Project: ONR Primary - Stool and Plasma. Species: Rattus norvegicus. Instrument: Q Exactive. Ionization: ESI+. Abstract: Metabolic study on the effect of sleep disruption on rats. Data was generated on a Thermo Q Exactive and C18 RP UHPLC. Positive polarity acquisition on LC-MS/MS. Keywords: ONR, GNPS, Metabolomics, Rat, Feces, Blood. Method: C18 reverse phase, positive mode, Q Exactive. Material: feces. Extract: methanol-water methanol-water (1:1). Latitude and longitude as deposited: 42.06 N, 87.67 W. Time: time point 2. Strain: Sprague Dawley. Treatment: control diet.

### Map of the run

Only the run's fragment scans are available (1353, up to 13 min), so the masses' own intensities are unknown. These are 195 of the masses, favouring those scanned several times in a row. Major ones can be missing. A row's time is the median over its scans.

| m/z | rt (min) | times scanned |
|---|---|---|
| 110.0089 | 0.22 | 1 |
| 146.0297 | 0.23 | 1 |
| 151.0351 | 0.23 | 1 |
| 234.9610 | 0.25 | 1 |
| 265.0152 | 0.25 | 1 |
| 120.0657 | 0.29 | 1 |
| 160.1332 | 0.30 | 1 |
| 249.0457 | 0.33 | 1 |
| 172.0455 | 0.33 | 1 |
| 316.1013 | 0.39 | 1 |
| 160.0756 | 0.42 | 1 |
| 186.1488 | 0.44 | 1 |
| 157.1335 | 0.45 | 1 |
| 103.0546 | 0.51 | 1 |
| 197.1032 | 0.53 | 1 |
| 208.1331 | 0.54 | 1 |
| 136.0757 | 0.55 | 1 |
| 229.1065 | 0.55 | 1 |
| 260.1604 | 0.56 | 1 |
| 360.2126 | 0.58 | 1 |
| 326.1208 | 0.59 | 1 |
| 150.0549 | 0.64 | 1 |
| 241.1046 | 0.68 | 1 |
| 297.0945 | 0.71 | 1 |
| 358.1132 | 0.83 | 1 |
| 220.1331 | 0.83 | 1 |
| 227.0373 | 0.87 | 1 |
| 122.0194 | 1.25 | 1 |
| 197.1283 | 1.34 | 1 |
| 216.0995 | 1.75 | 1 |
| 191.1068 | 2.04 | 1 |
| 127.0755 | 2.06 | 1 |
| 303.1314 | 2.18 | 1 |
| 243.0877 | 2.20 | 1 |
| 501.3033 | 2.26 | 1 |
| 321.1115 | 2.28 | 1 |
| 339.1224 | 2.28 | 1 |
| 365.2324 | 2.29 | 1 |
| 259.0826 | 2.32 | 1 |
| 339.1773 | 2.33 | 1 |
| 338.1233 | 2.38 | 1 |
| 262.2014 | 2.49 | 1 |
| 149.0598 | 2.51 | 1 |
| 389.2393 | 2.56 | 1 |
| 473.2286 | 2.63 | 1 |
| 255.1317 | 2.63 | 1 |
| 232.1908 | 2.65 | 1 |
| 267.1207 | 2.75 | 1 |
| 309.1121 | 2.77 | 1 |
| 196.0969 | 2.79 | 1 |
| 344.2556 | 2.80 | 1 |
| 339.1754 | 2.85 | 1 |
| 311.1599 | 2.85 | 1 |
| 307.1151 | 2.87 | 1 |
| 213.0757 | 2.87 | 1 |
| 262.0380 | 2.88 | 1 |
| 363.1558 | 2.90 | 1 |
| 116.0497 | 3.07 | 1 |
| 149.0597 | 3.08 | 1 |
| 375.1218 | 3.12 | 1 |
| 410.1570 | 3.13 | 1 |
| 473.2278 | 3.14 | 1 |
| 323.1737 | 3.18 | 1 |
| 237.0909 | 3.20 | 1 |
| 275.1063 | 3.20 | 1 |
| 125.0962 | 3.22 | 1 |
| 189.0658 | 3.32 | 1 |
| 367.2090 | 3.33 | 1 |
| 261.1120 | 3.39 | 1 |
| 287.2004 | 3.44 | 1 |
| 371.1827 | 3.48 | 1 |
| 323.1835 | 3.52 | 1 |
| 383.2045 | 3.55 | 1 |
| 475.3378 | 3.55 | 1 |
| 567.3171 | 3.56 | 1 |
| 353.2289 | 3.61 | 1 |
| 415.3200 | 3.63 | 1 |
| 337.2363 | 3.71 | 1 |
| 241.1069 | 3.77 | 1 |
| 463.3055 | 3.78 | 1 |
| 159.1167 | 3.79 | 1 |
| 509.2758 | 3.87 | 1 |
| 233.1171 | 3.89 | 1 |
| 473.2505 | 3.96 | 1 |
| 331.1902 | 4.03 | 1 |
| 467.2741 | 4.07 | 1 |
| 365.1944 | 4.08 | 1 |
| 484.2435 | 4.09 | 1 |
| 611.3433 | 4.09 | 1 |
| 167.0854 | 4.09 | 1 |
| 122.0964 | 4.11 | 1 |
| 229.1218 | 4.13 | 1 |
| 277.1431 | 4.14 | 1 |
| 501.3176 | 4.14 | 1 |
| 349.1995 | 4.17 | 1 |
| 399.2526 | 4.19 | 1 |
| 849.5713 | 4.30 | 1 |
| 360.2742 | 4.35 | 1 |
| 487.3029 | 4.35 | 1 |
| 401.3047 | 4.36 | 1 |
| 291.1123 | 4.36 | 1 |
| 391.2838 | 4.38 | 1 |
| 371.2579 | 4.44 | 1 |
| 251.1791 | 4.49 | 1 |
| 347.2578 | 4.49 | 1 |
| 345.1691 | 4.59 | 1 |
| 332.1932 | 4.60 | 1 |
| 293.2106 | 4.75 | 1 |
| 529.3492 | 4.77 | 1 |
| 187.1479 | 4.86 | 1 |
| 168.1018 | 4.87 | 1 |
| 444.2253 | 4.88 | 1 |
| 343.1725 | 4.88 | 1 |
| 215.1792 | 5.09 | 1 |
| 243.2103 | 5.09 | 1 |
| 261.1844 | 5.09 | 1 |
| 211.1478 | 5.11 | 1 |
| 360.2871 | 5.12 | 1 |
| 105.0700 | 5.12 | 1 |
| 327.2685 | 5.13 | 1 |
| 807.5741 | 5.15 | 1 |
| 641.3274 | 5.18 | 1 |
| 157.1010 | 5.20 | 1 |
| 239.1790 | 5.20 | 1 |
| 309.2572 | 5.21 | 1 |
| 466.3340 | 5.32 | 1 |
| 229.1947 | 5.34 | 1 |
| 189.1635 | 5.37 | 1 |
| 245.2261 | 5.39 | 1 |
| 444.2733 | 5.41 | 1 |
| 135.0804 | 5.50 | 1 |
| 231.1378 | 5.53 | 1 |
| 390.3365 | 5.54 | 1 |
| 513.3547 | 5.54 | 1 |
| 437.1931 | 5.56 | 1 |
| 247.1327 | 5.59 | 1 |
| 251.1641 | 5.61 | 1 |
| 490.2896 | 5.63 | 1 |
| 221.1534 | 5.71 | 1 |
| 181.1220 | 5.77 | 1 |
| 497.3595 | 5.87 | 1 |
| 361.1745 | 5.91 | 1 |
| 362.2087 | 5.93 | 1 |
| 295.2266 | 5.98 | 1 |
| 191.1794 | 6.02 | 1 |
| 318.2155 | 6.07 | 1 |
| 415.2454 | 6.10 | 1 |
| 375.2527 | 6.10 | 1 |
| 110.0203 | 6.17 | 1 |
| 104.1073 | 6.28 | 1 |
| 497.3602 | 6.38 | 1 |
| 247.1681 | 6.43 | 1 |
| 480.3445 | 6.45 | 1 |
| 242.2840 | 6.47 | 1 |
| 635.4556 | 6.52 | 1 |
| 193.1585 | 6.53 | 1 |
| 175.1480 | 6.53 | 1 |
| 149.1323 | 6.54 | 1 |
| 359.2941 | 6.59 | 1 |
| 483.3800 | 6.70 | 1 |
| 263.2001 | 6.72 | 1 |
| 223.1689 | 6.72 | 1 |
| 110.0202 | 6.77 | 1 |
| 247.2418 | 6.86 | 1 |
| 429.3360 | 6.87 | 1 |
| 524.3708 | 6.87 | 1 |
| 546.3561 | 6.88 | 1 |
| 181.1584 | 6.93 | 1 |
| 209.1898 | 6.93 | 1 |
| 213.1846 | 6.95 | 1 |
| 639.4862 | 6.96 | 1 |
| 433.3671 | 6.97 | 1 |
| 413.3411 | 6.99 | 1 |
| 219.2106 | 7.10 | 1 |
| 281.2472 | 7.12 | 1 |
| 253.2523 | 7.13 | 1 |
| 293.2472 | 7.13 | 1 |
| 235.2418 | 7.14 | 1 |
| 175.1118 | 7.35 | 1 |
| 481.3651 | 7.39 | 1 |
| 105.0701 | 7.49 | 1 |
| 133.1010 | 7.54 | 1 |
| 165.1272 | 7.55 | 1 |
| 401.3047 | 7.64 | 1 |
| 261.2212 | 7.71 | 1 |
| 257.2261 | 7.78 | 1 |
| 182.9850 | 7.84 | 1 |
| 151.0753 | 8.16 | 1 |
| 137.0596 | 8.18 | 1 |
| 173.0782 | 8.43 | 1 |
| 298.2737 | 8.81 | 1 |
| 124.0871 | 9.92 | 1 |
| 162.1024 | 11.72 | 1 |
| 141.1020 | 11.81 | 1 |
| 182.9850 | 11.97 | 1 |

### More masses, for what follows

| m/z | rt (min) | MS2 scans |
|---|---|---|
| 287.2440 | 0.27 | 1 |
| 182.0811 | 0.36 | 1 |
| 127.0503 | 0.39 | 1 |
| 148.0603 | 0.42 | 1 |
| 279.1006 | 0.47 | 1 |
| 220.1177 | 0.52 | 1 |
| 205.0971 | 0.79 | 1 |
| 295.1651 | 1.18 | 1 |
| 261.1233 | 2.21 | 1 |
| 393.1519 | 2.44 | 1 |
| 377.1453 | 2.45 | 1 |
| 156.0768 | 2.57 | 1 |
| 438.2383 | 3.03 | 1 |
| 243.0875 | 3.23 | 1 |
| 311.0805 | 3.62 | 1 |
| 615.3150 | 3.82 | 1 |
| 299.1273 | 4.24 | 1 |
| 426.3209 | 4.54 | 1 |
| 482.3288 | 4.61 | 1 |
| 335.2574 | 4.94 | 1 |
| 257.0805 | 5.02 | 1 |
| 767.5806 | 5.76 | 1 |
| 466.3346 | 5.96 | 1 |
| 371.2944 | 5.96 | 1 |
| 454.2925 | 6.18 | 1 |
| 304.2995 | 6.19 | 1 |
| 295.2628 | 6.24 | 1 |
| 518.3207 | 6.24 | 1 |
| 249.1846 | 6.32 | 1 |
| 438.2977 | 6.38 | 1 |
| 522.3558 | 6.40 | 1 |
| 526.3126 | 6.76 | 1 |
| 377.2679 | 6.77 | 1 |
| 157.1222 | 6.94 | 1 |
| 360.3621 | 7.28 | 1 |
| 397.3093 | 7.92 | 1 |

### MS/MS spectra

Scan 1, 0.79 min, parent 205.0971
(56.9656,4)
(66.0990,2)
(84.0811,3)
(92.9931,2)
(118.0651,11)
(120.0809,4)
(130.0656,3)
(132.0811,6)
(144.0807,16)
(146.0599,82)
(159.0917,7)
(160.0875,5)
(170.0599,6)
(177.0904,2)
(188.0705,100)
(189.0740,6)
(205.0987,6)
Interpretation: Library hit: Tryptophan; C11H12N2O2; [M+H]+; NC(Cc1c[nH]c2ccccc12)C(=O)O. The isomer O=C(O)CNCc1c[nH]c2ccccc12 fits about as well.
Assigned peaks:
- 205.0987 C11H13N2O2+ (precursor)
- 188.0705 C11H10NO2+
- 170.0599 C11H8NO+
- 159.0917 C10H11N2+
- 146.0599 C9H8NO+
- 144.0807 C10H10N+
- 132.0811 C9H10N+
- 130.0656 C9H8N+
- 118.0651 C8H8N+

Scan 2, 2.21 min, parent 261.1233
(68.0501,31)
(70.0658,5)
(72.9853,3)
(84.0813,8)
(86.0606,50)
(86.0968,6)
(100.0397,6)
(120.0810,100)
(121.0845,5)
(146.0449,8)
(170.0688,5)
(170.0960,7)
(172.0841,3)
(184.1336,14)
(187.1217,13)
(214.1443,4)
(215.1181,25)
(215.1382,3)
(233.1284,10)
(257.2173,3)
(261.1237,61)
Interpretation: [M+H]+ of C14H16N2O3; probably cyclo(-L-Phe-D-6-Hyp), O=C1C(Cc2ccccc2)N=C(O)C2(O)CCCN12 or a near isomer.
Assigned peaks:
- 261.1237 C14H17N2O3+ (precursor)
- 233.1284 C13H17N2O2+
- 215.1181 C13H15N2O+
- 170.0960 C12H12N+
- 120.0810 C8H10N+
- 100.0397 C4H6NO2+
- 86.0968 C5H12N+
- 86.0606 C4H8NO+
- 84.0813 C5H10N+
- 70.0658 C4H8N+
- 68.0501 C4H6N+

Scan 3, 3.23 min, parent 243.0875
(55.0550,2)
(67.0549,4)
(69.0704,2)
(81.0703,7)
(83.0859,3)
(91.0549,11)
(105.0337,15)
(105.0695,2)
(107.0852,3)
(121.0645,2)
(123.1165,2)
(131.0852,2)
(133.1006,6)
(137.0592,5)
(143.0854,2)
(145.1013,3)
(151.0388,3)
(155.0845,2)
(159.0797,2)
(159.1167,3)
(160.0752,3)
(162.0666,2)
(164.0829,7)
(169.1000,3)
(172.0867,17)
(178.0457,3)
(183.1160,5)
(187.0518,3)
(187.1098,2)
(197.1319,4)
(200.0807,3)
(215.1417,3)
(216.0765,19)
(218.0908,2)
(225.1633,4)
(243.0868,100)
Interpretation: [M+H]+ of C12H10N4O2; best candidate, uncertain: lumichrome, Cc1cc2nc3[nH]c(=O)[nH]c(=O)c3nc2cc1C. Class: Pteridines and derivatives.
Possible structures for C12H10N4O2 [M+H]+ (probability):
- 0.56 lumichrome, Cc1cc2nc3[nH]c(=O)[nH]c(=O)c3nc2cc1C
- 0.44 not listed
Assigned peaks:
- 243.0868 C12H11N4O2+ (precursor)
- 216.0765 C11H10N3O2+
- 172.0867 C10H10N3+
- 162.0666 C8H8N3O+
- 160.0752 C10H10NO+
- 137.0592 C8H9O2+
- 131.0852 C10H11+
- 121.0645 C8H9O+
- 105.0695 C8H9+
- 105.0337 C7H5O+
- 91.0549 C7H7+
- 67.0549 C5H7+
- 55.0550 C4H7+

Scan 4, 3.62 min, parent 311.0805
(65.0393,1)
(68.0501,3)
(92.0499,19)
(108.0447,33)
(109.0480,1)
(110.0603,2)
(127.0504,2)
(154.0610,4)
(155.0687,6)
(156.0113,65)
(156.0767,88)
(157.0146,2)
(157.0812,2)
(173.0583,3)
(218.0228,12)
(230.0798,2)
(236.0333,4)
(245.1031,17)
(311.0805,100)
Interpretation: Neutral formula C12H14N4O4S ([M+H]+); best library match Sulfadimethoxine, SMILES COc1cc(NS(=O)(=O)c2ccc(N)cc2)nc(OC)n1. Ambiguous: Sulfadoxine (COc1ncnc(NS(=O)(=O)c2ccc(N)cc2)c1OC) fits too.
Assigned peaks:
- 311.0805 C12H15N4O4S+ (precursor)
- 245.1031 C12H13N4O2+
- 218.0228 C6H8N3O4S+
- 156.0767 C6H10N3O2+
- 156.0113 C6H6NO2S+
- 154.0610 C6H8N3O2+
- 127.0504 C5H7N2O2+
- 110.0603 C6H8NO+
- 108.0447 C6H6NO+
- 92.0499 C6H6N+
- 65.0393 C5H5+

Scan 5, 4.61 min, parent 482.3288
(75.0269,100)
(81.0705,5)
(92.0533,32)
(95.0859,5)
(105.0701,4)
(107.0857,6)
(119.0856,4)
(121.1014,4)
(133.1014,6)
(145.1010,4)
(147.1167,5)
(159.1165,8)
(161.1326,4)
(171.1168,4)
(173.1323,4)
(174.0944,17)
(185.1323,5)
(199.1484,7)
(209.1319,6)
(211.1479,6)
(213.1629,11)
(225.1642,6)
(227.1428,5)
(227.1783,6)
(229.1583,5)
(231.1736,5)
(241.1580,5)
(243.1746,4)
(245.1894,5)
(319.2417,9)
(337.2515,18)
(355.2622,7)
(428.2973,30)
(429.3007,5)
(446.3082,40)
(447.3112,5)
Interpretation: [M+H]+ of C27H47NO4S; a weak lead is CSCCNC(=O)CCC(C)C1CCC2C3C(O)CC4CC(O)CCC4(C)C3CC(O)C12C or something close to it. Class: Steroids and steroid derivatives.
Possible structures for C27H47NO4S [M+H]+ (probability):
- 0.36 CSCCNC(=O)CCC(C)C1CCC2C3C(O)CC4CC(O)CCC4(C)C3CC(O)C12C
- 0.14 CSCCNC(=O)CCC(C)C1CCC2C3C(O)C(O)C4CC(O)CCC4(C)C3CCC12C
- 0.03 CSCCNC(=O)CCC(C)C1C(O)CC2C3C(O)CC4CC(O)CCC4(C)C3CCC21C (in silico)
- 0.47 not listed
Assigned peaks:
- 446.3082 C27H44NO2S+
- 319.2417 C24H31+
- 245.1894 C17H25O+
- 243.1746 C17H23O+
- 241.1580 C17H21O+
- 229.1583 C16H21O+
- 227.1428 C16H19O+
- 225.1642 C17H21+
- 211.1479 C16H19+
- 209.1319 C16H17+
- 199.1484 C15H19+
- 185.1323 C14H17+
- 174.0944 C8H16NOS+
- 173.1323 C13H17+
- 171.1168 C13H15+
- 159.1165 C12H15+
- 147.1167 C11H15+
- 145.1010 C11H13+
- 133.1014 C10H13+
- 121.1014 C9H13+
- 119.0856 C9H11+
- 107.0857 C8H11+
- 105.0701 C8H9+
- 95.0859 C7H11+
- 92.0533 C3H10NS+
- 81.0705 C6H9+
- 75.0269 C3H7S+

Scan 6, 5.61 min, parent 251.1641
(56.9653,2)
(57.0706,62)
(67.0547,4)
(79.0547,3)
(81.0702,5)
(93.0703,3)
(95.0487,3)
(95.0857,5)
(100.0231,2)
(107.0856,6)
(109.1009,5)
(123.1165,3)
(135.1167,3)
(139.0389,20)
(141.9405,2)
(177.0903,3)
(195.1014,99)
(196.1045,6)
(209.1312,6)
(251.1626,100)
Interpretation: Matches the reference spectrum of 3,5-Di-Tert-Butyl-4-Hydroxybenzoic Acid. Formula C15H22O3, ion [M+H]+, structure CC(C)(C)c1cc(C(=O)O)cc(C(C)(C)C)c1O.
Assigned peaks:
- 251.1626 C15H23O3+ (precursor)
- 195.1014 C11H15O3+ from *c1cc(C(=O)O)cc(C(C)(C)C)c1O
- 177.0903 C11H13O2+
- 139.0389 C7H7O3+
- 95.0487 C6H7O+
- 57.0706 C4H9+ from *C(C)(C)C

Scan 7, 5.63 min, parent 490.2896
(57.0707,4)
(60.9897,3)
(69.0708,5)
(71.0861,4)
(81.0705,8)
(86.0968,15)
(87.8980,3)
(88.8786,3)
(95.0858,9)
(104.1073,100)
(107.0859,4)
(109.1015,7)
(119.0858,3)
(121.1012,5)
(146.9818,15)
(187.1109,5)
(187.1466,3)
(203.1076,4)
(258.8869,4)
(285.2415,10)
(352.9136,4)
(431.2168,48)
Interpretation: Tentative: LPC 14:0 (C22H46NO7P, [M+Na]+). (lysophosphatidylcholine).
Assigned peaks:
- 431.2168 C19H37NaO7P+
- 146.9818 C2H5NaO4P+
- 104.1073 C5H14NO+
- 86.0968 C5H12N+

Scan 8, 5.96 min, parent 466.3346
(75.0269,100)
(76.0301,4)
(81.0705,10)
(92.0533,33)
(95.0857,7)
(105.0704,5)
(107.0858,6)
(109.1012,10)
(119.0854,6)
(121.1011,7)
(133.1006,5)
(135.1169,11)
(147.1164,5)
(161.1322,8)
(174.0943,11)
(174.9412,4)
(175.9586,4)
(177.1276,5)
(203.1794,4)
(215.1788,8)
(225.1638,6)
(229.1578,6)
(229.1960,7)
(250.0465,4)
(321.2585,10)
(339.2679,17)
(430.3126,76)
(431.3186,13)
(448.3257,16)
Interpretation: [M+H]+ of C27H47NO3S; a weak lead is CSCCNC(=O)CCC(C)C1CCC2C3CCC4CC(O)CCC4(C)C3CC(O)C12C or something close to it. Class: Steroids and steroid derivatives.
Possible structures for C27H47NO3S [M+H]+ (probability):
- 0.25 CSCCNC(=O)CCC(C)C1CCC2C3CCC4CC(O)CCC4(C)C3CC(O)C12C
- 0.19 CSCCNC(=O)CCC(C)C1CCC2C3C(O)CC4CC(O)CCC4(C)C3CCC12C
- 0.56 not listed
Assigned peaks:
- 448.3257 C27H46NO2S+
- 339.2679 C24H35O+
- 321.2585 C24H33+
- 229.1960 C17H25+
- 225.1638 C17H21+
- 215.1788 C16H23+
- 203.1794 C15H23+
- 177.1276 C12H17O+
- 174.0943 C8H16NOS+
- 161.1322 C12H17+
- 147.1164 C11H15+
- 135.1169 C10H15+
- 133.1006 C10H13+
- 121.1011 C9H13+
- 119.0854 C9H11+
- 109.1012 C8H13+
- 107.0858 C8H11+
- 105.0704 C8H9+
- 95.0857 C7H11+
- 92.0533 C3H10NS+
- 81.0705 C6H9+
- 75.0269 C3H7S+

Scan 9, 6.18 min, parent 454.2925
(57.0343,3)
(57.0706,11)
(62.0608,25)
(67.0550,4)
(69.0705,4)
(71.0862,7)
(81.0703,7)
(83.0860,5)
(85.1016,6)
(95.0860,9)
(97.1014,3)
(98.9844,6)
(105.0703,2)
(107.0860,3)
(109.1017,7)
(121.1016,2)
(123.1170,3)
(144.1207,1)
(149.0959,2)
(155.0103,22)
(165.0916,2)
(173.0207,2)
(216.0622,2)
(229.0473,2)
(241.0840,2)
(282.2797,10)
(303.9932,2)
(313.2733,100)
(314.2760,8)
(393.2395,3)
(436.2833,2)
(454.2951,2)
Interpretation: [M+H]+ of LPE 16:0, C21H44NO7P (rule-based lipid annotation).
Assigned peaks:
- 454.2951 C21H45NO7P+ (precursor)
- 313.2733 C19H37O3+
- 282.2797 C18H36NO+
- 155.0103 C3H8O5P+
- 109.1017 C8H13+
- 98.9844 H4O4P+
- 95.0860 C7H11+
- 85.1016 C6H13+
- 83.0860 C6H11+
- 81.0703 C6H9+
- 71.0862 C5H11+
- 69.0705 C5H9+
- 62.0608 C2H8NO+
- 57.0706 C4H9+

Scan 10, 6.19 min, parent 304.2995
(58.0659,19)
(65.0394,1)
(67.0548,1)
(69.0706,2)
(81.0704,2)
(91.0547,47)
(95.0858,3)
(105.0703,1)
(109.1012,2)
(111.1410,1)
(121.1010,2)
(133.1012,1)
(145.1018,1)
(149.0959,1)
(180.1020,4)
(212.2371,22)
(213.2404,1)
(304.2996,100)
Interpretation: [M]+ of C21H38N: Benzododecinium, CCCCCCCCCCCC[N+](C)(C)Cc1ccccc1, or an isomer much like it.
Assigned peaks:
- 304.2996 C21H38N+ (precursor)
- 212.2371 C14H30N+
- 121.1010 C9H13+
- 109.1012 C8H13+
- 95.0858 C7H11+
- 91.0547 C7H7+
- 81.0704 C6H9+
- 58.0659 C3H8N+

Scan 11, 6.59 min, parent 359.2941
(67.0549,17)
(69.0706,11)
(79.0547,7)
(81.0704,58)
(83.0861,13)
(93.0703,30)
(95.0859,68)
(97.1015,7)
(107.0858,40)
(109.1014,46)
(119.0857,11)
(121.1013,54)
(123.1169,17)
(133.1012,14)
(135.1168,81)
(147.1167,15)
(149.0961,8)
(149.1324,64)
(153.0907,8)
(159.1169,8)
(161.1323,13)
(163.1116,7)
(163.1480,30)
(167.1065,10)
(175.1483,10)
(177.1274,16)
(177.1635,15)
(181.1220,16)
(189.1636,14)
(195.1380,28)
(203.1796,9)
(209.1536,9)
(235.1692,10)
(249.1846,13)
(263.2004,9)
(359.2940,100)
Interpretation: Neutral formula C24H40O3 ([M+H-H2O]+); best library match Lithocholic acid, SMILES C(=O)(O)CCC(C)C1CCC2C3CCC4CC(O)CCC4(C)C3CCC12C.
Assigned peaks:
- 359.2940 C24H39O2+ (precursor)
- 263.2004 C17H27O2+
- 249.1846 C16H25O2+
- 235.1692 C15H23O2+
- 209.1536 C13H21O2+
- 203.1796 C15H23+
- 195.1380 C12H19O2+
- 189.1636 C14H21+
- 181.1220 C11H17O2+
- 177.1635 C13H21+
- 177.1274 C12H17O+
- 175.1483 C13H19+
- 167.1065 C10H15O2+
- 163.1480 C12H19+
- 163.1116 C11H15O+
- 161.1323 C12H17+
- 159.1169 C12H15+
- 153.0907 C9H13O2+
- 149.1324 C11H17+
- 149.0961 C10H13O+
- 147.1167 C11H15+
- 135.1168 C10H15+
- 133.1012 C10H13+
- 123.1169 C9H15+
- 121.1013 C9H13+
- 119.0857 C9H11+
- 109.1014 C8H13+
- 107.0858 C8H11+
- 97.1015 C7H13+
- 95.0859 C7H11+
- 93.0703 C7H9+
- 83.0861 C6H11+
- 81.0704 C6H9+
- 79.0547 C6H7+
- 69.0706 C5H9+
- 67.0549 C5H7+

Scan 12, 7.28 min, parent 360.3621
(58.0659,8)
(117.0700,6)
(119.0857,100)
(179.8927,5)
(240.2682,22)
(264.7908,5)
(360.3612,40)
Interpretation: [M]+ of C25H46N; a weak lead is (4-ethylphenyl)methyl-dimethyl-tetradecylazanium, CCCCCCCCCCCCCC[N+](C)(C)Cc1ccc(CC)cc1 or something close to it. Class: Benzene and substituted derivatives.
Assigned peaks:
- 360.3612 C25H46N+ (precursor)
- 240.2682 C16H34N+
- 119.0857 C9H11+
- 117.0700 C9H9+
- 58.0659 C3H8N+

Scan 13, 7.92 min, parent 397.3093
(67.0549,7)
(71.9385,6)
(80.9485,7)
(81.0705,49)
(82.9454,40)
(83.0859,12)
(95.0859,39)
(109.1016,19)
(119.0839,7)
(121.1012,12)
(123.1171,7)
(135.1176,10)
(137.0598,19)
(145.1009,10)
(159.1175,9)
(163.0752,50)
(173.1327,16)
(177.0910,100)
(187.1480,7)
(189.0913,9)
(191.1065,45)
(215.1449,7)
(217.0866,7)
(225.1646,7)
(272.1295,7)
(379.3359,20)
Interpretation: [M+H]+ of C27H40O2; best candidate, uncertain: delta-Tocotrienol, CC(C)=CCCC(C)=CCCC(C)=CCCC1(C)CCc2cc(O)cc(C)c2O1. Class: Prenol lipids.
Possible structures for C27H40O2 [M+H]+ (probability):
- 0.63 delta-Tocotrienol, CC(C)=CCCC(C)=CCCC(C)=CCCC1(C)CCc2cc(O)cc(C)c2O1
- 0.10 CC(C)=CCCC(C)=CCCC=CCCC1(C)CCc2cc(O)c(C)c(C)c2O1
- 0.05 CC(C)=CCCC(C)=CCCC(C)=CCCC1(C)CCc2c(C)ccc(O)c2O1
- 0.04 CC(C)=CCCC(C)=CCCC(C)=CCCC1(C)CCc2cc(O)c(C)cc2O1
- 0.04 CC(C)=CCCC(C)=CCCC(C)=CCCC1(C)CCc2c(ccc(O)c2C)O1
- 0.14 not listed
Assigned peaks:
- 225.1646 C17H21+
- 191.1065 C12H15O2+
- 189.0913 C12H13O2+
- 187.1480 C14H19+
- 177.0910 C11H13O2+
- 173.1327 C13H17+
- 163.0752 C10H11O2+
- 159.1175 C12H15+
- 145.1009 C11H13+
- 137.0598 C8H9O2+
- 135.1176 C10H15+
- 123.1171 C9H15+
- 121.1012 C9H13+
- 109.1016 C8H13+
- 95.0859 C7H11+
- 83.0859 C6H11+
- 81.0705 C6H9+
- 67.0549 C5H7+

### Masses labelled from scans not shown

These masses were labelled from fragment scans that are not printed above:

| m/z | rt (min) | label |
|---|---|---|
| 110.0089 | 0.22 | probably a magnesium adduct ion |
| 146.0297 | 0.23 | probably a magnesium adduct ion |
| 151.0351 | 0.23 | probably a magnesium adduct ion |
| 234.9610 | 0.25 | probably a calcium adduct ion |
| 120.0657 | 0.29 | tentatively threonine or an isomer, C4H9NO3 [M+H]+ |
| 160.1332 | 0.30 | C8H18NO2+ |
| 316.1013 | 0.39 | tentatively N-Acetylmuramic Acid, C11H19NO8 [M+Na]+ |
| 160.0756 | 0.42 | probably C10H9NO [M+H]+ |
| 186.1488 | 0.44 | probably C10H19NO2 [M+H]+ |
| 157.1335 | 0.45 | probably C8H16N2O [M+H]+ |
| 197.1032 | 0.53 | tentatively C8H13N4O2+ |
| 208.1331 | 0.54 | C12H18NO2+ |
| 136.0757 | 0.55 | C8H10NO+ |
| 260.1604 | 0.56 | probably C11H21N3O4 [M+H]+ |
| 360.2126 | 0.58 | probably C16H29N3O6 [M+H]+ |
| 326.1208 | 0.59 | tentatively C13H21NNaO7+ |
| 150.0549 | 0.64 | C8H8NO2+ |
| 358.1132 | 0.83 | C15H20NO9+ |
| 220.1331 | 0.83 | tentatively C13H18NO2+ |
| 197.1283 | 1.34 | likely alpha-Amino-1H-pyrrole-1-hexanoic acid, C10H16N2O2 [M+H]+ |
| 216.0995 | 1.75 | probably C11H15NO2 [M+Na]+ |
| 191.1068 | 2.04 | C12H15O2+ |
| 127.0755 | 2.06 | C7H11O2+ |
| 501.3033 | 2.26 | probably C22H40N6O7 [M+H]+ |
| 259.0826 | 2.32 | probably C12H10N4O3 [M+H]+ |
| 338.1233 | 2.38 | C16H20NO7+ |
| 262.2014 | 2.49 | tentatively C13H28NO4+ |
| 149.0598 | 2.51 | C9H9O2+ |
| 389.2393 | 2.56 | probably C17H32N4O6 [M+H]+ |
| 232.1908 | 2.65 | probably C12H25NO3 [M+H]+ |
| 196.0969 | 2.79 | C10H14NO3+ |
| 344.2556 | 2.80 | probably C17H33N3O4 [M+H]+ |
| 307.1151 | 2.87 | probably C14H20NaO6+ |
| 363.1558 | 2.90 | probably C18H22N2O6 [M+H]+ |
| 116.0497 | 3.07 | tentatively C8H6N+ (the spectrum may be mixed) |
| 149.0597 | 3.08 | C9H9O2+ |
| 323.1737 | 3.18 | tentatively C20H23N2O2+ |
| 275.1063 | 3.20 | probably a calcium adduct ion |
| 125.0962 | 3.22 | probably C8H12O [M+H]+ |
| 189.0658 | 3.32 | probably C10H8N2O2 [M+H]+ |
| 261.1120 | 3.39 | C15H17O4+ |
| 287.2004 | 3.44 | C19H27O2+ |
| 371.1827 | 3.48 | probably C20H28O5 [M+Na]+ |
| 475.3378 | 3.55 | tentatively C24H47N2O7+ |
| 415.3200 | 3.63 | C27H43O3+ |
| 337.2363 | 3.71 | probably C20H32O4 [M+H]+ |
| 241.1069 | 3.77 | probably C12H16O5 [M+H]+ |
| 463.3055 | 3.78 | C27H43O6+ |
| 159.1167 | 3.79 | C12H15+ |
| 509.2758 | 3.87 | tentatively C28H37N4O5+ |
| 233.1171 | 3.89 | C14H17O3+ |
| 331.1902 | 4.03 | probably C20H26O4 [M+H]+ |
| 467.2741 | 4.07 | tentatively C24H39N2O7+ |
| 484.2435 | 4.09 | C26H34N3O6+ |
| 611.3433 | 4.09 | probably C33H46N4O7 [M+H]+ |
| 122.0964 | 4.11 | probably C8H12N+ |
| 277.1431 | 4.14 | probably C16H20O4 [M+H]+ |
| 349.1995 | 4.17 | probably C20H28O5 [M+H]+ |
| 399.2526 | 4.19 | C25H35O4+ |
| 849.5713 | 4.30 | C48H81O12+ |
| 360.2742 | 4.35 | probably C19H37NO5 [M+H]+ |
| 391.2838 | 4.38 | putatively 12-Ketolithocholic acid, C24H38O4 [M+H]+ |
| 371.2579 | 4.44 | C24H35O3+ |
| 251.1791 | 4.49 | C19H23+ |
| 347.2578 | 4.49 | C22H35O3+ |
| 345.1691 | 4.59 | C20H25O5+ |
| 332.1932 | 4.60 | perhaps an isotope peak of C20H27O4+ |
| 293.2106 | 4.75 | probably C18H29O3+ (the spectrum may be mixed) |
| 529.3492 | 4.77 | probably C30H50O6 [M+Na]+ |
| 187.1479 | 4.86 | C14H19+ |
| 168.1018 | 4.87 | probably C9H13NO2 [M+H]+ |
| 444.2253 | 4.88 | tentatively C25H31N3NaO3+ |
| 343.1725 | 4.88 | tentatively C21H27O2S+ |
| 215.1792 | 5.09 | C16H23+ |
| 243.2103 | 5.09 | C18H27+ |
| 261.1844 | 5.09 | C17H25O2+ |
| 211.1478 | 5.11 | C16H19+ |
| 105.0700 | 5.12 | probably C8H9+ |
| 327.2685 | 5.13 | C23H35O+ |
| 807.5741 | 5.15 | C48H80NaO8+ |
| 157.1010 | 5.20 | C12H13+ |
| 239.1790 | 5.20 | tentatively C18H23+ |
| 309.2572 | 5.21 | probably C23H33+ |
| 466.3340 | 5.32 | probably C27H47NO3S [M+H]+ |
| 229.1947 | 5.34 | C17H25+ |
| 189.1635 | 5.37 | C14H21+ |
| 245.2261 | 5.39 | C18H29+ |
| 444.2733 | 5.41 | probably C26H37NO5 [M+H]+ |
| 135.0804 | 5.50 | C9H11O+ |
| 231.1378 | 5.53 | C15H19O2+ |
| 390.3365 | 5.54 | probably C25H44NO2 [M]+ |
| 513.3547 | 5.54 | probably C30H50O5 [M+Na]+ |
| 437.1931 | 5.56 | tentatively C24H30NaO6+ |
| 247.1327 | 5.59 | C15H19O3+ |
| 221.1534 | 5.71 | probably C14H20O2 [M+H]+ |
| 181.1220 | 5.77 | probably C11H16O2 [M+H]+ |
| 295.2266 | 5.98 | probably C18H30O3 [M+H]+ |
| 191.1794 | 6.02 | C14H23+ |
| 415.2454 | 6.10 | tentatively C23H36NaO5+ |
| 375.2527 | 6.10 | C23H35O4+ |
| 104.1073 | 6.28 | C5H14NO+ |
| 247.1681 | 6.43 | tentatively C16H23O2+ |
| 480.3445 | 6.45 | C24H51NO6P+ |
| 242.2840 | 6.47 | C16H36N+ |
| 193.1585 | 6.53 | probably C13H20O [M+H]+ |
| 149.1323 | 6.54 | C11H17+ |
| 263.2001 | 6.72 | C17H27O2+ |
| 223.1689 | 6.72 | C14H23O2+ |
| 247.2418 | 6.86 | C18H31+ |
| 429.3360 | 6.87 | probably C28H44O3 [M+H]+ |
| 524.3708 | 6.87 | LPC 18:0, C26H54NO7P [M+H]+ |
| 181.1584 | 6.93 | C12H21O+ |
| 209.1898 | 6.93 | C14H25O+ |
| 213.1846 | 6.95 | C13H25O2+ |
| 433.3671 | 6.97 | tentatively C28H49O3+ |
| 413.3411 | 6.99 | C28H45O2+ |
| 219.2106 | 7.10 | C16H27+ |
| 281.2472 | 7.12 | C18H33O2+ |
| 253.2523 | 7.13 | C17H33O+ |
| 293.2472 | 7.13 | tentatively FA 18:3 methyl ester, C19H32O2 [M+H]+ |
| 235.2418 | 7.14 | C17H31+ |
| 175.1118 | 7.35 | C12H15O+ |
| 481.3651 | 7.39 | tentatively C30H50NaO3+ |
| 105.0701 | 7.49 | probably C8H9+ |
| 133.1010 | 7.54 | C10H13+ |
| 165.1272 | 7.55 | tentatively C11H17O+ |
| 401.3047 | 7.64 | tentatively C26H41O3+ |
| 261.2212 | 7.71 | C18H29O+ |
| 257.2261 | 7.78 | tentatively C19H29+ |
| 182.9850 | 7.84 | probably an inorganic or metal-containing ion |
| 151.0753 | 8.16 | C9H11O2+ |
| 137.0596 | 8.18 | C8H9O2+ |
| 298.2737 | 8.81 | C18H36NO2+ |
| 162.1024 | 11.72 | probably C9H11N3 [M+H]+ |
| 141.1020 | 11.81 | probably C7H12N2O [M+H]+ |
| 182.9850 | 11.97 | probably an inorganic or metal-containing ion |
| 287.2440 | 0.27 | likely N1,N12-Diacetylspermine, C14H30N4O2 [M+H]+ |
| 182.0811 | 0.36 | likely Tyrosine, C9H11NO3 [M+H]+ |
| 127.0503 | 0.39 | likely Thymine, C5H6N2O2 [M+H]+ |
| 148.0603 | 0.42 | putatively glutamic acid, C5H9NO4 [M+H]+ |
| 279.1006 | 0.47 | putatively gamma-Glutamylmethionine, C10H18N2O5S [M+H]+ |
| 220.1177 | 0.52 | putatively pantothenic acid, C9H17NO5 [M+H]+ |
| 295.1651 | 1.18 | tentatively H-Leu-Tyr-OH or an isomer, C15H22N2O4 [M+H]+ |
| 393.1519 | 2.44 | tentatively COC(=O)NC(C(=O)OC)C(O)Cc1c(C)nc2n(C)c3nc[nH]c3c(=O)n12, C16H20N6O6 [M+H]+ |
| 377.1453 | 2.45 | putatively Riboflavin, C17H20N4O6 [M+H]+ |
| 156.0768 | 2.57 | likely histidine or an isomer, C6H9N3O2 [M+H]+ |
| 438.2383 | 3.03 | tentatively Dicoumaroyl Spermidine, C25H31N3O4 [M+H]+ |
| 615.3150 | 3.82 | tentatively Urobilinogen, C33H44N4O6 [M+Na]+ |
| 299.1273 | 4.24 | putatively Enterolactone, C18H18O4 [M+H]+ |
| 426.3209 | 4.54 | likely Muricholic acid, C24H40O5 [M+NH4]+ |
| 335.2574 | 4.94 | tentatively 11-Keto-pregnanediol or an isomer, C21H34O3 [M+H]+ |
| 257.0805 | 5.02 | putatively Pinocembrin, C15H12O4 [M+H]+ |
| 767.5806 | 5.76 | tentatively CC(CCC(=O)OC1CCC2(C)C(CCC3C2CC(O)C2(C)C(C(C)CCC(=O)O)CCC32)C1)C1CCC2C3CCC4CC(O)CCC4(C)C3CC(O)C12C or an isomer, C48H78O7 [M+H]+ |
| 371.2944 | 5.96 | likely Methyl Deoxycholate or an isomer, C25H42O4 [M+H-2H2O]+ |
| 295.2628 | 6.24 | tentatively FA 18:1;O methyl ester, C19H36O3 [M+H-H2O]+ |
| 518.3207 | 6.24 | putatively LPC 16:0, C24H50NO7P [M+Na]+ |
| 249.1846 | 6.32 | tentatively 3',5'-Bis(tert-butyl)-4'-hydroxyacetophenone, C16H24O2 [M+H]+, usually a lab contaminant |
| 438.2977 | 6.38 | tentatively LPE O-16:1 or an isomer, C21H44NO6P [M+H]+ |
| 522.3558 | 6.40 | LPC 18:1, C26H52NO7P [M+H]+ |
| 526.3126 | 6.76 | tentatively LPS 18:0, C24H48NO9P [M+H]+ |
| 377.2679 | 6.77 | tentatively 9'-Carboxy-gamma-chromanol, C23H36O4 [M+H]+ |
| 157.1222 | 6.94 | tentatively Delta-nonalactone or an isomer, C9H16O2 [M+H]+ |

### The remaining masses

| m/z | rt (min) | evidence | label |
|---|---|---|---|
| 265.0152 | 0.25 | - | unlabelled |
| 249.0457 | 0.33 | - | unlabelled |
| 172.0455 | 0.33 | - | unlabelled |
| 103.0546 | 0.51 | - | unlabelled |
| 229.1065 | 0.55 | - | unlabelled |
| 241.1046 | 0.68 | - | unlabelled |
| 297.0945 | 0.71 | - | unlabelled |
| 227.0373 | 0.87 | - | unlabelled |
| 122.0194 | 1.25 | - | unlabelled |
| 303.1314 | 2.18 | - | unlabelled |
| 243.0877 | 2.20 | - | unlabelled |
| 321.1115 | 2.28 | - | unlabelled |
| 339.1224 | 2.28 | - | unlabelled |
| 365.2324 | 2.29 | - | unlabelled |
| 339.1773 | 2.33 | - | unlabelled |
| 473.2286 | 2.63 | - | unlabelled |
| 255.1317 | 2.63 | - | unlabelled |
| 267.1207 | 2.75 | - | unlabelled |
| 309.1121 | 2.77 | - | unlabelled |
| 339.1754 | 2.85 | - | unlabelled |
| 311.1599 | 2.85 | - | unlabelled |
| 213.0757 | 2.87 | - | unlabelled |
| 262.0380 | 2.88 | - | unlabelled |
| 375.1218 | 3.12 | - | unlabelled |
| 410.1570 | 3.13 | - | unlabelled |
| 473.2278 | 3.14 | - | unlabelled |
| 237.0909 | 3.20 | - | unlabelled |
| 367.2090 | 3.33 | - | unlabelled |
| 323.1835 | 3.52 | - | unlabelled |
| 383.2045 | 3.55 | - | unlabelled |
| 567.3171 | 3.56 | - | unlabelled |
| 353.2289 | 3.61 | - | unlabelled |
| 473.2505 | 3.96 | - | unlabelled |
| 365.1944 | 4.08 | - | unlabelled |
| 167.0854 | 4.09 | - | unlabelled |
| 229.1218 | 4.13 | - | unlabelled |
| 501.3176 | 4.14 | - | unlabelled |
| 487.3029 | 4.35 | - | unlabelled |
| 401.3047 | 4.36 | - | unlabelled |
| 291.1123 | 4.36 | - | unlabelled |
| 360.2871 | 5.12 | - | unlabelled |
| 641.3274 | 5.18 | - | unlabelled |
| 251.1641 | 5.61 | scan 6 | putatively 3,5-Di-Tert-Butyl-4-Hydroxybenzoic Acid, C15H22O3 [M+H]+, usually a lab contaminant |
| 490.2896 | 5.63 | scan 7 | tentatively LPC 14:0 or an isomer, C22H46NO7P [M+Na]+ |
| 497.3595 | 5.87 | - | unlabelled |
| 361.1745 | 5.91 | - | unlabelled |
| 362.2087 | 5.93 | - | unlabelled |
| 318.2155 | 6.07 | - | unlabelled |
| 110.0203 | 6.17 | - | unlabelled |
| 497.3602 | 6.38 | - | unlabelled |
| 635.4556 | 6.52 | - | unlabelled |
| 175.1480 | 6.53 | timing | probably [M+H-H2O]+ of the molecule that gives 193.1585 (C13H20O) |
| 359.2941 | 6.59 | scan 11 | putatively Lithocholic acid, C24H40O3 [M+H-H2O]+ |
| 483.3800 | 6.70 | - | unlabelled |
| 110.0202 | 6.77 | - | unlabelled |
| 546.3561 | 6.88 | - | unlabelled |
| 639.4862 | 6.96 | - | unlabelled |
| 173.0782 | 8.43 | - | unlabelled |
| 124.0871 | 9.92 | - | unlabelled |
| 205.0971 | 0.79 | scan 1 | putatively Tryptophan or an isomer, C11H12N2O2 [M+H]+ |
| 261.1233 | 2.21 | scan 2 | likely cyclo(-L-Phe-D-6-Hyp) or an isomer, C14H16N2O3 [M+H]+ |
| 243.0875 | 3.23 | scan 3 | tentatively lumichrome, C12H10N4O2 [M+H]+ |
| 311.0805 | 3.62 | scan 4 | putatively Sulfadimethoxine or an isomer, C12H14N4O4S [M+H]+, often an added standard |
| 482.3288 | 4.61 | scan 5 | tentatively CSCCNC(=O)CCC(C)C1CCC2C3C(O)CC4CC(O)CCC4(C)C3CC(O)C12C or an isomer, C27H47NO4S [M+H]+ |
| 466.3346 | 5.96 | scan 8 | tentatively CSCCNC(=O)CCC(C)C1CCC2C3CCC4CC(O)CCC4(C)C3CC(O)C12C or an isomer, C27H47NO3S [M+H]+ |
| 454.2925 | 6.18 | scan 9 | LPE 16:0, C21H44NO7P [M+H]+ |
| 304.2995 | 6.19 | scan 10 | Benzododecinium or an isomer, C21H38N [M]+, usually a lab contaminant |
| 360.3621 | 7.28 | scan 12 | tentatively (4-ethylphenyl)methyl-dimethyl-tetradecylazanium or an isomer, C25H46N [M]+, usually a lab contaminant |
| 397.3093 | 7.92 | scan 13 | tentatively delta-Tocotrienol, C27H40O2 [M+H]+ |

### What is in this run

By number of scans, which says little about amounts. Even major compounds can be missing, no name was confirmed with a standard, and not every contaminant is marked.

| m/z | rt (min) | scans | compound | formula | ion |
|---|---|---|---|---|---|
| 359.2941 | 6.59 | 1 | putatively Lithocholic acid | C24H40O3 | [M+H-H2O]+ |
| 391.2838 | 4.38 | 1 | putatively 12-Ketolithocholic acid | C24H38O4 | [M+H]+ |
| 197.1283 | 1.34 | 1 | likely alpha-Amino-1H-pyrrole-1-hexanoic acid | C10H16N2O2 | [M+H]+ |
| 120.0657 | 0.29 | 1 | tentatively threonine or an isomer | C4H9NO3 | [M+H]+ |
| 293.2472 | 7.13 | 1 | tentatively FA 18:3 methyl ester | C19H32O2 | [M+H]+ |
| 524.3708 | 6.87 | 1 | LPC 18:0 | C26H54NO7P | [M+H]+ |
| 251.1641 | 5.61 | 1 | putatively 3,5-Di-Tert-Butyl-4-Hydroxybenzoic Acid, usually a lab contaminant | C15H22O3 | [M+H]+ |
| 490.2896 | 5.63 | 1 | tentatively LPC 14:0 or an isomer | C22H46NO7P | [M+Na]+ |
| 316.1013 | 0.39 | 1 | tentatively N-Acetylmuramic Acid | C11H19NO8 | [M+Na]+ |
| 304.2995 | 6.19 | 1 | Benzododecinium or an isomer, usually a lab contaminant | C21H38N | [M]+ |
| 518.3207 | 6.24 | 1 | putatively LPC 16:0 | C24H50NO7P | [M+Na]+ |
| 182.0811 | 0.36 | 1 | likely Tyrosine | C9H11NO3 | [M+H]+ |
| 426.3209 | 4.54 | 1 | likely Muricholic acid | C24H40O5 | [M+NH4]+ |
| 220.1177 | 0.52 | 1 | putatively pantothenic acid | C9H17NO5 | [M+H]+ |
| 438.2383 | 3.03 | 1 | tentatively Dicoumaroyl Spermidine | C25H31N3O4 | [M+H]+ |
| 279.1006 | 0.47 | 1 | putatively gamma-Glutamylmethionine | C10H18N2O5S | [M+H]+ |
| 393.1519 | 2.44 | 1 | tentatively COC(=O)NC(C(=O)OC)C(O)Cc1c(C)nc2n(C)c3nc[nH]c3c(=O)n12 | C16H20N6O6 | [M+H]+ |
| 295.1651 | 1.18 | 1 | tentatively H-Leu-Tyr-OH or an isomer | C15H22N2O4 | [M+H]+ |
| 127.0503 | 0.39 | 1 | likely Thymine | C5H6N2O2 | [M+H]+ |
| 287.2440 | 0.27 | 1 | likely N1,N12-Diacetylspermine | C14H30N4O2 | [M+H]+ |
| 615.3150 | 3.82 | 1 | tentatively Urobilinogen | C33H44N4O6 | [M+Na]+ |
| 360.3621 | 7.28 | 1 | tentatively (4-ethylphenyl)methyl-dimethyl-tetradecylazanium or an isomer, usually a lab contaminant | C25H46N | [M]+ |
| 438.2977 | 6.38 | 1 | tentatively LPE O-16:1 or an isomer | C21H44NO6P | [M+H]+ |
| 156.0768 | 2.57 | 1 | likely histidine or an isomer | C6H9N3O2 | [M+H]+ |
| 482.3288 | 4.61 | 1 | tentatively CSCCNC(=O)CCC(C)C1CCC2C3C(O)CC4CC(O)CCC4(C)C3CC(O)C12C or an isomer | C27H47NO4S | [M+H]+ |
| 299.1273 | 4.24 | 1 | putatively Enterolactone | C18H18O4 | [M+H]+ |
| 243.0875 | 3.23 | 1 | tentatively lumichrome | C12H10N4O2 | [M+H]+ |
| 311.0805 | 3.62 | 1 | putatively Sulfadimethoxine or an isomer, often an added standard | C12H14N4O4S | [M+H]+ |
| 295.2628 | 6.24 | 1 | tentatively FA 18:1;O methyl ester | C19H36O3 | [M+H-H2O]+ |
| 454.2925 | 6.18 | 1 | LPE 16:0 | C21H44NO7P | [M+H]+ |
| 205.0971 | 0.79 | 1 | putatively Tryptophan or an isomer | C11H12N2O2 | [M+H]+ |
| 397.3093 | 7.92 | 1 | tentatively delta-Tocotrienol | C27H40O2 | [M+H]+ |
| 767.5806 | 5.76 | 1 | tentatively CC(CCC(=O)OC1CCC2(C)C(CCC3C2CC(O)C2(C)C(C(C)CCC(=O)O)CCC32)C1)C1CCC2C3CCC4CC(O)CCC4(C)C3CC(O)C12C or an isomer | C48H78O7 | [M+H]+ |
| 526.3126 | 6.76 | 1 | tentatively LPS 18:0 | C24H48NO9P | [M+H]+ |
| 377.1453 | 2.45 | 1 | putatively Riboflavin | C17H20N4O6 | [M+H]+ |
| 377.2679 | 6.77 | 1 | tentatively 9'-Carboxy-gamma-chromanol | C23H36O4 | [M+H]+ |
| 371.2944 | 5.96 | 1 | likely Methyl Deoxycholate or an isomer | C25H42O4 | [M+H-2H2O]+ |
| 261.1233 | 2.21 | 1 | likely cyclo(-L-Phe-D-6-Hyp) or an isomer | C14H16N2O3 | [M+H]+ |
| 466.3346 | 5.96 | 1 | tentatively CSCCNC(=O)CCC(C)C1CCC2C3CCC4CC(O)CCC4(C)C3CC(O)C12C or an isomer | C27H47NO3S | [M+H]+ |
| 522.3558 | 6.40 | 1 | LPC 18:1 | C26H52NO7P | [M+H]+ |
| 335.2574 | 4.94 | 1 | tentatively 11-Keto-pregnanediol or an isomer | C21H34O3 | [M+H]+ |
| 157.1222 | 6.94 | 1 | tentatively Delta-nonalactone or an isomer | C9H16O2 | [M+H]+ |
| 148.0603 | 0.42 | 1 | putatively glutamic acid | C5H9NO4 | [M+H]+ |
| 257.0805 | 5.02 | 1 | putatively Pinocembrin | C15H12O4 | [M+H]+ |
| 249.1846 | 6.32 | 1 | tentatively 3',5'-Bis(tert-butyl)-4'-hydroxyacetophenone, usually a lab contaminant | C16H24O2 | [M+H]+ |